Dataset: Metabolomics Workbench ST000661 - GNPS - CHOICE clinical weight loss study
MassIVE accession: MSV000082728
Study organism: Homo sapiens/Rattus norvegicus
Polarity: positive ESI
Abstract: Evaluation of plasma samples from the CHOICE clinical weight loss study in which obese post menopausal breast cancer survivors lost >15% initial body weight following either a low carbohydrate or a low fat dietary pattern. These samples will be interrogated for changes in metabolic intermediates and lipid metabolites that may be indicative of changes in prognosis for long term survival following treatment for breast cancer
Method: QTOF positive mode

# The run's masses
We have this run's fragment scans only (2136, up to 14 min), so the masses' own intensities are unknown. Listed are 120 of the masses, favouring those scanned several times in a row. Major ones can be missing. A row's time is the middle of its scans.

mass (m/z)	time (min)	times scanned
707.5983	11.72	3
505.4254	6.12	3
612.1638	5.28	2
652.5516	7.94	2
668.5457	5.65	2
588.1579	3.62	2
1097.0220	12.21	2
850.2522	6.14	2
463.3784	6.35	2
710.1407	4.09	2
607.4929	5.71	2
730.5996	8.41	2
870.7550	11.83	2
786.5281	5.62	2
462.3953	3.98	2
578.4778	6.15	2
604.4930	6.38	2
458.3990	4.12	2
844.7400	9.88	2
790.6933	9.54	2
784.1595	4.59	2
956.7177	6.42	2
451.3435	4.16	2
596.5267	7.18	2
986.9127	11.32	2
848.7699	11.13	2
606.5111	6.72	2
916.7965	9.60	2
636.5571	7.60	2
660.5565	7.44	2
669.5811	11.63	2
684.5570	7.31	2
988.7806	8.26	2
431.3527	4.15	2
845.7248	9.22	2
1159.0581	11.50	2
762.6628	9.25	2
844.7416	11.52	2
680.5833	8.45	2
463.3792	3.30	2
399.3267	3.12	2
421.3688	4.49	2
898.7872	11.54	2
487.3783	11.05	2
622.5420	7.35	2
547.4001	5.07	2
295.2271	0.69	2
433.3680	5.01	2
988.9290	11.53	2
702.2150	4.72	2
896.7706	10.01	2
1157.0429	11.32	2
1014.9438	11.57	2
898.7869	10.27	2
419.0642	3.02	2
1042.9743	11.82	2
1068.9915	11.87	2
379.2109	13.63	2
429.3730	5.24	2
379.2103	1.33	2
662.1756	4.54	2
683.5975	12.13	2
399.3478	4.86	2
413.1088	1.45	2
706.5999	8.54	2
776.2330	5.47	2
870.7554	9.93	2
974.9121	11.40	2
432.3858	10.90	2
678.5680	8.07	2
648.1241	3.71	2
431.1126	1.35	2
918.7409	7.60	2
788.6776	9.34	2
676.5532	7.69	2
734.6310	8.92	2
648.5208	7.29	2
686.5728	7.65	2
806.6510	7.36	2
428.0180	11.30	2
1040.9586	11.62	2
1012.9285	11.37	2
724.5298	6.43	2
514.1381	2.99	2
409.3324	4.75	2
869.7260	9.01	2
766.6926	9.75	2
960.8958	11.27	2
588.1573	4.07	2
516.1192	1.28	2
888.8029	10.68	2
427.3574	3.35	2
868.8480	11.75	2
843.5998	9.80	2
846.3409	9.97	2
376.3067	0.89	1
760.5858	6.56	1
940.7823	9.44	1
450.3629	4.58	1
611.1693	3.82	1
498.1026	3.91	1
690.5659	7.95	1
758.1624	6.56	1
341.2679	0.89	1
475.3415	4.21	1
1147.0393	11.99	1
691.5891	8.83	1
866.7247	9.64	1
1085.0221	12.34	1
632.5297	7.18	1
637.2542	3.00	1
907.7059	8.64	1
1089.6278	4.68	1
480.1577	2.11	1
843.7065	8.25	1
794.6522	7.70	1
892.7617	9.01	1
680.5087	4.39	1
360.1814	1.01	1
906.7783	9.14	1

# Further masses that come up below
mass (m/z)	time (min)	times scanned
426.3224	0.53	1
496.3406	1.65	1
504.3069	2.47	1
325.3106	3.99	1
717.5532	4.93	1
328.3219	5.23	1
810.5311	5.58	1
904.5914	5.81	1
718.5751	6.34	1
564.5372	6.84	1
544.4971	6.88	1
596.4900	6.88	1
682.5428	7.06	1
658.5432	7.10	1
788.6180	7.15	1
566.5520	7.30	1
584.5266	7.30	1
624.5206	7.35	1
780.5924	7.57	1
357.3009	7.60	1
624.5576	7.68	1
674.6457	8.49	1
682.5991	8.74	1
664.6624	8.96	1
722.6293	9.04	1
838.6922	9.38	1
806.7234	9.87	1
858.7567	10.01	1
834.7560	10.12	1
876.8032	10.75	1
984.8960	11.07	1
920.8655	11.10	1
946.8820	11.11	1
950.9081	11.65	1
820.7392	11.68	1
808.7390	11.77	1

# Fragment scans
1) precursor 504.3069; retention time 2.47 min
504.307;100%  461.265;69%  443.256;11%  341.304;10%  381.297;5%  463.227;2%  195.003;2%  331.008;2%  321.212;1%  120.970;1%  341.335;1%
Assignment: [M+Na]+ of LPE 18:0, C23H48NO7P; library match, given at the level the spectrum supports. Branching and the place of the chain on the backbone are not determined. Class: lysophosphatidylethanolamine.
Peak formulas, by exact mass: 195.003 = C3H9NaO6P+; 341.304 = C21H41O3+; 381.297 = C21H42NaO4+; 443.256 = C21H41NaO6P+; 461.265 = C21H43NaO7P+; 504.307 = C23H48NNaO7P+ (precursor)

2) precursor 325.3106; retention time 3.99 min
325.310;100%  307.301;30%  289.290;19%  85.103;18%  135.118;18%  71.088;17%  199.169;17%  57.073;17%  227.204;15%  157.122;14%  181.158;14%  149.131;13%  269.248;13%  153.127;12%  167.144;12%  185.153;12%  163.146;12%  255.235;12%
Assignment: A weak lead: FA 21:1, C21H40O2, [M+H]+.

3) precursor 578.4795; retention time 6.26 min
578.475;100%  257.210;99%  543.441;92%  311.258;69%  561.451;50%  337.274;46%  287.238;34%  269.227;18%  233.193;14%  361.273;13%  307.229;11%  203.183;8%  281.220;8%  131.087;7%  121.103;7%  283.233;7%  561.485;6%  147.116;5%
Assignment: Level 3: DG 32:4 | C35H60O5 | [M+NH4]+.
Peak formulas, by exact mass: 131.087 = C10H11+; 257.210 = C15H29O3+; 269.227 = C20H29+; 287.238 = C20H31O+; 307.229 = C19H31O3+; 311.258 = C19H35O3+; 337.274 = C21H37O3+; 361.273 = C23H37O3+; 543.441 = C35H59O4+; 561.451 = C35H61O5+; 578.475 = C35H64NO5+ (precursor)

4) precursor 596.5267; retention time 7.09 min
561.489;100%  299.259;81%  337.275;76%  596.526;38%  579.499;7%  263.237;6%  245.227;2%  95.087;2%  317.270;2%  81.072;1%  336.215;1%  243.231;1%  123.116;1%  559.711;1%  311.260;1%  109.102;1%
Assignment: Lipid: DG 15:0_18:2 (C36H66O5, [M+NH4]+).
Peak formulas, by exact mass: 263.237 = C18H31O+; 299.259 = C18H35O3+; 337.275 = C21H37O3+; 561.489 = C36H65O4+; 579.499 = C36H67O5+; 596.526 = C36H70NO5+ (precursor)

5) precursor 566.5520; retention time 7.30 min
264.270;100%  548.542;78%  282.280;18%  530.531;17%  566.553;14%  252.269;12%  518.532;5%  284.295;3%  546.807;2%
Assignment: Cer 18:1;O2/18:0, C36H71NO3, [M+H]+; ceramide by its class-specific fragments.
Peak formulas, by exact mass: 252.269 = C17H34N+; 264.270 = C18H34N+; 282.280 = C18H36NO+; 518.532 = C35H68NO+; 530.531 = C36H68NO+; 548.542 = C36H70NO2+; 566.553 = C36H72NO3+ (precursor)

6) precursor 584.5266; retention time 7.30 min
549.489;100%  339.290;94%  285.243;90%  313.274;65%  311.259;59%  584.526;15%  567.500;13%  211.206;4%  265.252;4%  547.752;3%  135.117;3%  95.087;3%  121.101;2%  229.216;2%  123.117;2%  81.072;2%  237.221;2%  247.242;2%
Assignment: Lipid: DG 32:1 (C35H66O5, [M+NH4]+). Sum composition; the individual chains are not resolved.
Peak formulas, by exact mass: 285.243 = C17H33O3+; 311.259 = C19H35O3+; 313.274 = C19H37O3+; 339.290 = C21H39O3+; 549.489 = C35H65O4+; 567.500 = C35H67O5+; 584.526 = C35H70NO5+ (precursor)

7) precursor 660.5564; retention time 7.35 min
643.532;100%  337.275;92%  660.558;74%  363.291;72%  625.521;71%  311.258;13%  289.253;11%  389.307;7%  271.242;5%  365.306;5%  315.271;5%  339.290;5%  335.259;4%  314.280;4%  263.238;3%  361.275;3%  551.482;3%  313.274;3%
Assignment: The fragments point to diacylglycerol: DG 18:2_20:3, C41H70O5, [M+NH4]+.
Peak formulas, by exact mass: 271.242 = C20H31+; 289.253 = C20H33O+; 311.258 = C19H35O3+; 335.259 = C21H35O3+; 337.275 = C21H37O3+; 339.290 = C21H39O3+; 363.291 = C23H39O3+; 365.306 = C23H41O3+; 389.307 = C25H41O3+; 625.521 = C41H69O4+; 643.532 = C41H71O5+; 660.558 = C41H74NO5+ (precursor)

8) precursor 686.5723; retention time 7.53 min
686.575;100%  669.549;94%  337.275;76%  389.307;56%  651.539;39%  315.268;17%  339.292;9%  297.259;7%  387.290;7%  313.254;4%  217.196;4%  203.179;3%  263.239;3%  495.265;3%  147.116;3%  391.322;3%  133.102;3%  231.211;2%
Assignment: DG 18:2_22:4, C43H72O5, [M+NH4]+; diacylglycerol by its class-specific fragments.
Peak formulas, by exact mass: 217.196 = C16H25+; 297.259 = C22H33+; 313.254 = C22H33O+; 315.268 = C22H35O+; 337.275 = C21H37O3+; 387.290 = C25H39O3+; 389.307 = C25H41O3+; 651.539 = C43H71O4+; 669.549 = C43H73O5+; 686.575 = C43H76NO5+ (precursor)

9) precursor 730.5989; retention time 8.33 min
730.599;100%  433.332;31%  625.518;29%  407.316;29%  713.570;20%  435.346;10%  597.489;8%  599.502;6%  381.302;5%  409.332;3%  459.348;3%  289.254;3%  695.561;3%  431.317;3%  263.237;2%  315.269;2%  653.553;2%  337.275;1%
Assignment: [M+NH4]+ of TG 42:5, C45H76O6 (rule-based lipid annotation).
Peak formulas, by exact mass: 263.237 = C18H31O+; 289.254 = C20H33O+; 315.269 = C22H35O+; 337.275 = C21H37O3+; 381.302 = C23H41O4+; 407.316 = C25H43O4+; 409.332 = C25H45O4+; 431.317 = C27H43O4+; 433.332 = C27H45O4+; 435.346 = C27H47O4+; 459.348 = C29H47O4+; 597.489 = C39H65O4+; 599.502 = C39H67O4+; 625.518 = C41H69O4+; 653.553 = C43H73O4+; 695.561 = C45H75O5+; 713.570 = C45H77O6+; 730.599 = C45H80NO6+ (precursor)

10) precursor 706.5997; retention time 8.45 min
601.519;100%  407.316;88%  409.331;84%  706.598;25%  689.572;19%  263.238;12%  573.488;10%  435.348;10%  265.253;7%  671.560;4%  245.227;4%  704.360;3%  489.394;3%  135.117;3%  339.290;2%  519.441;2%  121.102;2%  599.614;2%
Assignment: triacylglycerol; TG 40:3; C43H76O6; [M+NH4]+.
Peak formulas, by exact mass: 263.238 = C18H31O+; 265.253 = C18H33O+; 407.316 = C25H43O4+; 409.331 = C25H45O4+; 435.348 = C27H47O4+; 573.488 = C37H65O4+; 601.519 = C39H69O4+; 689.572 = C43H77O6+; 706.598 = C43H80NO6+ (precursor)

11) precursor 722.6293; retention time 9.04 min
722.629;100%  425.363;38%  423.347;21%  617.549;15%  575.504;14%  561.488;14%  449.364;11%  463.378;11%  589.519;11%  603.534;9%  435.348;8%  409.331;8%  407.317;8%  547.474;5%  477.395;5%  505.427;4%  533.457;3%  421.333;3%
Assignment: [M+NH4]+ of TG 41:2, C44H80O6 (rule-based lipid annotation). Sum composition; the individual chains are not resolved.
Peak formulas, by exact mass: 407.317 = C25H43O4+; 409.331 = C25H45O4+; 421.333 = C26H45O4+; 423.347 = C26H47O4+; 425.363 = C26H49O4+; 435.348 = C27H47O4+; 449.364 = C28H49O4+; 463.378 = C29H51O4+; 477.395 = C30H53O4+; 505.427 = C32H57O4+; 533.457 = C34H61O4+; 547.474 = C35H63O4+; 561.488 = C36H65O4+; 575.504 = C37H67O4+; 589.519 = C38H69O4+; 603.534 = C39H71O4+; 617.549 = C40H73O4+; 722.629 = C44H84NO6+ (precursor)

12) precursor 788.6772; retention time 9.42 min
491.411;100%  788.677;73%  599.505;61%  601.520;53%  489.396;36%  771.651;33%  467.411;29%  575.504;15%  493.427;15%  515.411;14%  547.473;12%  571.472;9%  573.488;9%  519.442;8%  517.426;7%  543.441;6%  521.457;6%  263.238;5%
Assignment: triacylglycerol; TG 46:4; C49H86O6; [M+NH4]+.
Peak formulas, by exact mass: 263.238 = C18H31O+; 467.411 = C29H55O4+; 489.396 = C31H53O4+; 491.411 = C31H55O4+; 493.427 = C31H57O4+; 515.411 = C33H55O4+; 517.426 = C33H57O4+; 519.442 = C33H59O4+; 521.457 = C33H61O4+; 543.441 = C35H59O4+; 547.473 = C35H63O4+; 571.472 = C37H63O4+; 573.488 = C37H65O4+; 575.504 = C37H67O4+; 599.505 = C39H67O4+; 601.520 = C39H69O4+; 771.651 = C49H87O6+; 788.677 = C49H90NO6+ (precursor)

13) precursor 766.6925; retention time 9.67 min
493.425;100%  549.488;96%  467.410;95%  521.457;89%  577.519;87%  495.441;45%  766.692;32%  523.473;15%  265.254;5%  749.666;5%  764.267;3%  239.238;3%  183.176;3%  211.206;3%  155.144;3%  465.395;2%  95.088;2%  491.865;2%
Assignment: Lipid: TG 44:1 (C47H88O6, [M+NH4]+).
Peak formulas, by exact mass: 265.254 = C18H33O+; 467.410 = C29H55O4+; 493.425 = C31H57O4+; 495.441 = C31H59O4+; 521.457 = C33H61O4+; 523.473 = C33H63O4+; 549.488 = C35H65O4+; 577.519 = C37H69O4+; 749.666 = C47H89O6+; 766.692 = C47H92NO6+ (precursor)

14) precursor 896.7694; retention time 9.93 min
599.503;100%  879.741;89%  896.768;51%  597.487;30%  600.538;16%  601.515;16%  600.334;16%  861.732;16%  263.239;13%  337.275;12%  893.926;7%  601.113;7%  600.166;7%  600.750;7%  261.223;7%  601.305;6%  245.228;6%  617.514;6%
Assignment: [M+NH4]+ of TG 54:6, C57H98O6 (rule-based lipid annotation). Only the total of carbons and double bonds is known.
Peak formulas, by exact mass: 245.228 = C18H29+; 261.223 = C18H29O+; 263.239 = C18H31O+; 337.275 = C21H37O3+; 597.487 = C39H65O4+; 599.503 = C39H67O4+; 600.538 = C39H70NO3+; 617.514 = C39H69O5+; 861.732 = C57H97O5+; 879.741 = C57H99O6+; 896.768 = C57H102NO6+ (precursor)

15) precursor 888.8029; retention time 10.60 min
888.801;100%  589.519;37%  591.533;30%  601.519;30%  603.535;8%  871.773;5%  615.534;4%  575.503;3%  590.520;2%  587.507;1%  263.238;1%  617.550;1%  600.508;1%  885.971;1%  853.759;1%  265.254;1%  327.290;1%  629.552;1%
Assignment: Lipid: TG 53:3 (C56H102O6, [M+NH4]+).
Peak formulas, by exact mass: 575.503 = C37H67O4+; 589.519 = C38H69O4+; 591.533 = C38H71O4+; 601.519 = C39H69O4+; 603.535 = C39H71O4+; 615.534 = C40H71O4+; 871.773 = C56H103O6+; 888.801 = C56H106NO6+ (precursor)

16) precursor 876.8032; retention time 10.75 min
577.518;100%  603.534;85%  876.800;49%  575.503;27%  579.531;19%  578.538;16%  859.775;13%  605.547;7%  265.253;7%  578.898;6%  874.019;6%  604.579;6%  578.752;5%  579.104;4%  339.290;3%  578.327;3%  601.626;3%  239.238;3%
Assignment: Lipid: TG 52:2 (C55H102O6, [M+NH4]+).
Peak formulas, by exact mass: 265.253 = C18H33O+; 575.503 = C37H67O4+; 577.518 = C37H69O4+; 603.534 = C39H71O4+; 859.775 = C55H103O6+; 876.800 = C55H106NO6+ (precursor)

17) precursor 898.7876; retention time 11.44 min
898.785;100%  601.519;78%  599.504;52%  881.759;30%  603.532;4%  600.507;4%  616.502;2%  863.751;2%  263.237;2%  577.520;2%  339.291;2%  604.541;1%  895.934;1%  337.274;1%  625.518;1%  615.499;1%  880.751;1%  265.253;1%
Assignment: [M+NH4]+ of TG 54:5, C57H100O6 (rule-based lipid annotation).
Peak formulas, by exact mass: 599.504 = C39H67O4+; 601.519 = C39H69O4+; 881.759 = C57H101O6+; 898.785 = C57H104NO6+ (precursor)

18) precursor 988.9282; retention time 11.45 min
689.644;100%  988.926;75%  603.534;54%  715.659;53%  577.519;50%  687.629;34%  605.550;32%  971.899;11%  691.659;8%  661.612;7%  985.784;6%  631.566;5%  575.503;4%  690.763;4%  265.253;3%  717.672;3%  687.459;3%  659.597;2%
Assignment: Level 3: TG 60:2 | C63H118O6 | [M+NH4]+.
Peak formulas, by exact mass: 577.519 = C37H69O4+; 603.534 = C39H71O4+; 605.550 = C39H73O4+; 631.566 = C41H75O4+; 661.612 = C43H81O4+; 687.629 = C45H83O4+; 689.644 = C45H85O4+; 691.659 = C45H87O4+; 715.659 = C47H87O4+; 971.899 = C63H119O6+; 988.926 = C63H122NO6+ (precursor)

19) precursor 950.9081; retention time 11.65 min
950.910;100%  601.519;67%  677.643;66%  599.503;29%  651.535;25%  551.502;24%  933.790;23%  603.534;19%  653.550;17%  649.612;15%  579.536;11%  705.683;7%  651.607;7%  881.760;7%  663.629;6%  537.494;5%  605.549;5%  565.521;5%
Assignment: Lipid: TG 57:0 (C60H116O6, [M+NH4]+).
Peak formulas, by exact mass: 551.502 = C35H67O4+; 565.521 = C36H69O4+; 579.536 = C37H71O4+; 649.612 = C42H81O4+; 663.629 = C43H83O4+; 677.643 = C44H85O4+; 950.910 = C60H120NO6+ (precursor)

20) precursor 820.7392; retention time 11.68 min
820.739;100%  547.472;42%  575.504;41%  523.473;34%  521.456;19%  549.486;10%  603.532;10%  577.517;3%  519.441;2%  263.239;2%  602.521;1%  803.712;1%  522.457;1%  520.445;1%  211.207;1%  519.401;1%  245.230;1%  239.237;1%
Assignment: [M+NH4]+ of TG 48:2, C51H94O6 (rule-based lipid annotation). Only the total of carbons and double bonds is known.
Peak formulas, by exact mass: 263.239 = C18H31O+; 519.441 = C33H59O4+; 521.456 = C33H61O4+; 523.473 = C33H63O4+; 547.472 = C35H63O4+; 549.486 = C35H65O4+; 575.504 = C37H67O4+; 577.517 = C37H69O4+; 820.739 = C51H98NO6+ (precursor)

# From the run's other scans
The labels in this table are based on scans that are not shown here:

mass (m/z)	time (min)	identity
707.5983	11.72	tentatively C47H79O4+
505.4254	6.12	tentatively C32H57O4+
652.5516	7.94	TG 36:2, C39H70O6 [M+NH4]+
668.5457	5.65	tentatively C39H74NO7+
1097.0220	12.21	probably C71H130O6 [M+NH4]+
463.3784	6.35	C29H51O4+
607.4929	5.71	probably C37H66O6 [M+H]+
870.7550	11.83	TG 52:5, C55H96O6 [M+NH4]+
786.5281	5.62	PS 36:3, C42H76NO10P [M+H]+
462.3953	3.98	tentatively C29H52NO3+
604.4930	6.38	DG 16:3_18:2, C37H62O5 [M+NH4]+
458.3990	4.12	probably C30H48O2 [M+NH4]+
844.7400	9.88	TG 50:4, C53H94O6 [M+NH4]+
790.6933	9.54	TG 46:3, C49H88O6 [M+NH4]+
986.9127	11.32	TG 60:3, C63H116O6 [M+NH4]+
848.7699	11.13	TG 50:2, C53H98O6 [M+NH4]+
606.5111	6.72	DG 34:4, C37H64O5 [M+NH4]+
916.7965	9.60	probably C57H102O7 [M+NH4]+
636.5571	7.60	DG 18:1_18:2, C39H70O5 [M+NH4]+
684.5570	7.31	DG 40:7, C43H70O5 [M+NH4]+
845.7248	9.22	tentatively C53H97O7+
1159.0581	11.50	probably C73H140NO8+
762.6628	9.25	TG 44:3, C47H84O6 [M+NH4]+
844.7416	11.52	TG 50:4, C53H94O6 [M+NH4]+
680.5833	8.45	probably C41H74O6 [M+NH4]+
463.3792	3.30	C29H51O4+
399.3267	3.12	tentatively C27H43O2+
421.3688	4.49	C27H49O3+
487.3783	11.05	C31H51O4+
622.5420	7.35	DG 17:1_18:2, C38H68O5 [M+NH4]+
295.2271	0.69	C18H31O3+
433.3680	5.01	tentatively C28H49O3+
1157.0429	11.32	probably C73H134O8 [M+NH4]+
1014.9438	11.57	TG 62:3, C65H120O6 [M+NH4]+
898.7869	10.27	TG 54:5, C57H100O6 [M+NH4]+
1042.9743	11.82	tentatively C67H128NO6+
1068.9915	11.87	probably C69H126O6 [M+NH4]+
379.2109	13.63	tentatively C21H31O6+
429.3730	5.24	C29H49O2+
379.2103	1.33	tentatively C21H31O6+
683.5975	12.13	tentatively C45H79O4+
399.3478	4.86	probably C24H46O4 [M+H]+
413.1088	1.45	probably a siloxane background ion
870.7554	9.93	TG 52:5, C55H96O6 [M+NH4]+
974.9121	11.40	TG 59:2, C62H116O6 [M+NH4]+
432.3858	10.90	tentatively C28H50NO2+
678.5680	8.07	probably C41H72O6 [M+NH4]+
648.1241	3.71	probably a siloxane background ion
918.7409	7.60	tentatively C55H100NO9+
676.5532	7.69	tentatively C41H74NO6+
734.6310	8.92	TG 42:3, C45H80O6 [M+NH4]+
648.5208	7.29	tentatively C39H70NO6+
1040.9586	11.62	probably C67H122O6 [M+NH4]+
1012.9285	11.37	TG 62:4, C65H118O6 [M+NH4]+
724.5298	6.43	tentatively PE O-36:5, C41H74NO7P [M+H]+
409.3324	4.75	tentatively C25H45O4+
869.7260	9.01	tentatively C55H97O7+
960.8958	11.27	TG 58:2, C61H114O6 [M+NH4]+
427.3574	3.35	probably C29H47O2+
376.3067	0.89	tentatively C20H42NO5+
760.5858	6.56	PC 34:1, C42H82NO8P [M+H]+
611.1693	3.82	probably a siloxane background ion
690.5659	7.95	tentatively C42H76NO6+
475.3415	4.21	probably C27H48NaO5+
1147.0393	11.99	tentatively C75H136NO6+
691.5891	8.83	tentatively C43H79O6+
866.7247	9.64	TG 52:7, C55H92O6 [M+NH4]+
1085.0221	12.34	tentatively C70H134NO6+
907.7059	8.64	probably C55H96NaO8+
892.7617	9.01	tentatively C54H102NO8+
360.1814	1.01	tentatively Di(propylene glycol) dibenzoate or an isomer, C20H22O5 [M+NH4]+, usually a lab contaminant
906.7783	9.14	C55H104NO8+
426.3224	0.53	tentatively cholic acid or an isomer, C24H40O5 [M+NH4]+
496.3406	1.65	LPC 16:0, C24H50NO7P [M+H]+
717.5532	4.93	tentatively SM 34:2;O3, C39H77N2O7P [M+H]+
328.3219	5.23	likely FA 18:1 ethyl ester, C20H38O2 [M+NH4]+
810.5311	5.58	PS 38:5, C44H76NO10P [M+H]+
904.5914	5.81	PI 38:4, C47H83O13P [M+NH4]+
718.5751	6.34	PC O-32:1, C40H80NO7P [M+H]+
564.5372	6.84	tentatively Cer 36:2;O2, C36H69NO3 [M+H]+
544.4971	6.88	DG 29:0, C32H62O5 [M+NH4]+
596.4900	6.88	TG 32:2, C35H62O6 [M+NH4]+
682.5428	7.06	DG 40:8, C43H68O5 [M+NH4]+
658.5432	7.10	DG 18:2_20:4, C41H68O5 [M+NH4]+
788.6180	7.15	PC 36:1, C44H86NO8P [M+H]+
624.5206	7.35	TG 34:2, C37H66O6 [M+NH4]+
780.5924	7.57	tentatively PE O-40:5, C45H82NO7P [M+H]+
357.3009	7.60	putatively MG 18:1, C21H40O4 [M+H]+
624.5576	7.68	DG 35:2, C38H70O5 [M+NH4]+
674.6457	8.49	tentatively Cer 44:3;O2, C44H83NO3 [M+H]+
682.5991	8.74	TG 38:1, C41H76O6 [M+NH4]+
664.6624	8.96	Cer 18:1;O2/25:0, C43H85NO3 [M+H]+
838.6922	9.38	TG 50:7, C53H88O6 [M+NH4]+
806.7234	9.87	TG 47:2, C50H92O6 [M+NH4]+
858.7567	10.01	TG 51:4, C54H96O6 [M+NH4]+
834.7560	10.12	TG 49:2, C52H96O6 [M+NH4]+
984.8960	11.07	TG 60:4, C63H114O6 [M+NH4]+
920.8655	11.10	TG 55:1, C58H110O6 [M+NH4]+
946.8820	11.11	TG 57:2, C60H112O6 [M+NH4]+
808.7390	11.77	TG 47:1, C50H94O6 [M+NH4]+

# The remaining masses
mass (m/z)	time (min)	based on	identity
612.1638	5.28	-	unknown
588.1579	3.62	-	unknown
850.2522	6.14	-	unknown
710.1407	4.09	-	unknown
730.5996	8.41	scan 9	TG 42:5, C45H76O6 [M+NH4]+
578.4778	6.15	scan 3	DG 32:4, C35H60O5 [M+NH4]+
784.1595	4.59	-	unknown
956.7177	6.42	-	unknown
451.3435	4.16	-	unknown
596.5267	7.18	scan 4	DG 15:0_18:2, C36H66O5 [M+NH4]+
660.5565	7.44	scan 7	DG 18:2_20:3, C41H70O5 [M+NH4]+
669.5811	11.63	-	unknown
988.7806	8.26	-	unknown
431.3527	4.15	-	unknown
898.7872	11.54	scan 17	TG 54:5, C57H100O6 [M+NH4]+
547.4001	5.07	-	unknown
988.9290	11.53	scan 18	TG 60:2, C63H118O6 [M+NH4]+
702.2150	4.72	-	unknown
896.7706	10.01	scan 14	TG 54:6, C57H98O6 [M+NH4]+
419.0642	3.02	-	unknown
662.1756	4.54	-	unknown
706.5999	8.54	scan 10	TG 40:3, C43H76O6 [M+NH4]+
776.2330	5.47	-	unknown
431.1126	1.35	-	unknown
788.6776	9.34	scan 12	TG 46:4, C49H86O6 [M+NH4]+
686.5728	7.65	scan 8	DG 18:2_22:4, C43H72O5 [M+NH4]+
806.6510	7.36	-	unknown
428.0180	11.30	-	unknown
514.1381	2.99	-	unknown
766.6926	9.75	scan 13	TG 44:1, C47H88O6 [M+NH4]+
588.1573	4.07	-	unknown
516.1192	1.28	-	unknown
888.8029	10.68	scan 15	TG 53:3, C56H102O6 [M+NH4]+
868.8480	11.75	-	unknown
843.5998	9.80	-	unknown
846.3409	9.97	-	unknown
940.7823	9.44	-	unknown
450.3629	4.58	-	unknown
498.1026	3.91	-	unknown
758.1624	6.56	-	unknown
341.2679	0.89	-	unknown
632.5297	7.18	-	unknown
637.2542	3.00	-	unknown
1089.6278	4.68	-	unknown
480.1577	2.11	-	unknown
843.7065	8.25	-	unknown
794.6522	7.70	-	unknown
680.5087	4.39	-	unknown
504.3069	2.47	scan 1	putatively LPE 18:0, C23H48NO7P [M+Na]+
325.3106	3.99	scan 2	tentatively FA 21:1, C21H40O2 [M+H]+
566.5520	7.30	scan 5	Cer 18:1;O2/18:0, C36H71NO3 [M+H]+
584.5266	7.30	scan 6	DG 32:1, C35H66O5 [M+NH4]+
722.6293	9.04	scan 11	TG 41:2, C44H80O6 [M+NH4]+
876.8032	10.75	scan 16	TG 52:2, C55H102O6 [M+NH4]+
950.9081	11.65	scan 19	TG 57:0, C60H116O6 [M+NH4]+
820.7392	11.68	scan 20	TG 48:2, C51H94O6 [M+NH4]+

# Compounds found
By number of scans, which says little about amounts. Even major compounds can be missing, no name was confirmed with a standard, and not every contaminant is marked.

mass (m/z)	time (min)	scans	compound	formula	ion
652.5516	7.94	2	TG 36:2	C39H70O6	[M+NH4]+
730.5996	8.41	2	TG 42:5	C45H76O6	[M+NH4]+
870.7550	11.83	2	TG 52:5	C55H96O6	[M+NH4]+
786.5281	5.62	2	PS 36:3	C42H76NO10P	[M+H]+
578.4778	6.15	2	DG 32:4	C35H60O5	[M+NH4]+
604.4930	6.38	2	DG 16:3_18:2	C37H62O5	[M+NH4]+
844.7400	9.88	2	TG 50:4	C53H94O6	[M+NH4]+
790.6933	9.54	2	TG 46:3	C49H88O6	[M+NH4]+
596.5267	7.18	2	DG 15:0_18:2	C36H66O5	[M+NH4]+
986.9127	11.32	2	TG 60:3	C63H116O6	[M+NH4]+
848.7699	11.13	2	TG 50:2	C53H98O6	[M+NH4]+
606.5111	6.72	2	DG 34:4	C37H64O5	[M+NH4]+
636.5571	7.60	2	DG 18:1_18:2	C39H70O5	[M+NH4]+
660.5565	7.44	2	DG 18:2_20:3	C41H70O5	[M+NH4]+
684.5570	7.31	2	DG 40:7	C43H70O5	[M+NH4]+
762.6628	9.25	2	TG 44:3	C47H84O6	[M+NH4]+
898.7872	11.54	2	TG 54:5	C57H100O6	[M+NH4]+
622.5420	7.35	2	DG 17:1_18:2	C38H68O5	[M+NH4]+
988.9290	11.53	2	TG 60:2	C63H118O6	[M+NH4]+
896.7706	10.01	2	TG 54:6	C57H98O6	[M+NH4]+
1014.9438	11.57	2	TG 62:3	C65H120O6	[M+NH4]+
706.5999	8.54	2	TG 40:3	C43H76O6	[M+NH4]+
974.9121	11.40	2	TG 59:2	C62H116O6	[M+NH4]+
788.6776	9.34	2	TG 46:4	C49H86O6	[M+NH4]+
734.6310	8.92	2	TG 42:3	C45H80O6	[M+NH4]+
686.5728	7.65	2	DG 18:2_22:4	C43H72O5	[M+NH4]+
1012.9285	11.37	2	TG 62:4	C65H118O6	[M+NH4]+
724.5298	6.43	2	tentatively PE O-36:5	C41H74NO7P	[M+H]+
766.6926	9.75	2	TG 44:1	C47H88O6	[M+NH4]+
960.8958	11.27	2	TG 58:2	C61H114O6	[M+NH4]+
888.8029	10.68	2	TG 53:3	C56H102O6	[M+NH4]+
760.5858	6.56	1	PC 34:1	C42H82NO8P	[M+H]+
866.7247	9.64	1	TG 52:7	C55H92O6	[M+NH4]+
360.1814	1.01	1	tentatively Di(propylene glycol) dibenzoate or an isomer, usually a lab contaminant	C20H22O5	[M+NH4]+
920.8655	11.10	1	TG 55:1	C58H110O6	[M+NH4]+
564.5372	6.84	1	tentatively Cer 36:2;O2	C36H69NO3	[M+H]+
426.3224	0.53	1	tentatively cholic acid or an isomer	C24H40O5	[M+NH4]+
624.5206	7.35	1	TG 34:2	C37H66O6	[M+NH4]+
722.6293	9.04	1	TG 41:2	C44H80O6	[M+NH4]+
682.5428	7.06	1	DG 40:8	C43H68O5	[M+NH4]+
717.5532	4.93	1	tentatively SM 34:2;O3	C39H77N2O7P	[M+H]+
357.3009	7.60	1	putatively MG 18:1	C21H40O4	[M+H]+
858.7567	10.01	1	TG 51:4	C54H96O6	[M+NH4]+
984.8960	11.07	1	TG 60:4	C63H114O6	[M+NH4]+
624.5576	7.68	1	DG 35:2	C38H70O5	[M+NH4]+
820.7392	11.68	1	TG 48:2	C51H94O6	[M+NH4]+
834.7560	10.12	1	TG 49:2	C52H96O6	[M+NH4]+
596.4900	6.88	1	TG 32:2	C35H62O6	[M+NH4]+
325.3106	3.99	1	tentatively FA 21:1	C21H40O2	[M+H]+
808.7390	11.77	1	TG 47:1	C50H94O6	[M+NH4]+
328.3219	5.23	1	likely FA 18:1 ethyl ester	C20H38O2	[M+NH4]+
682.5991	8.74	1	TG 38:1	C41H76O6	[M+NH4]+
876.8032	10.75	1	TG 52:2	C55H102O6	[M+NH4]+
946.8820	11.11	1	TG 57:2	C60H112O6	[M+NH4]+
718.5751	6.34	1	PC O-32:1	C40H80NO7P	[M+H]+
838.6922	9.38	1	TG 50:7	C53H88O6	[M+NH4]+
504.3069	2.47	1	putatively LPE 18:0	C23H48NO7P	[M+Na]+
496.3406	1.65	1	LPC 16:0	C24H50NO7P	[M+H]+
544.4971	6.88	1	DG 29:0	C32H62O5	[M+NH4]+
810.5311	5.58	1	PS 38:5	C44H76NO10P	[M+H]+
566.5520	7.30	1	Cer 18:1;O2/18:0	C36H71NO3	[M+H]+
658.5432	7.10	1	DG 18:2_20:4	C41H68O5	[M+NH4]+
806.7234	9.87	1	TG 47:2	C50H92O6	[M+NH4]+
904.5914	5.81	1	PI 38:4	C47H83O13P	[M+NH4]+
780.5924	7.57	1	tentatively PE O-40:5	C45H82NO7P	[M+H]+
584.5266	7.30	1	DG 32:1	C35H66O5	[M+NH4]+
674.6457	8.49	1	tentatively Cer 44:3;O2	C44H83NO3	[M+H]+
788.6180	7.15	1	PC 36:1	C44H86NO8P	[M+H]+
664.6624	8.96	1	Cer 18:1;O2/25:0	C43H85NO3	[M+H]+
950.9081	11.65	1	TG 57:0	C60H116O6	[M+NH4]+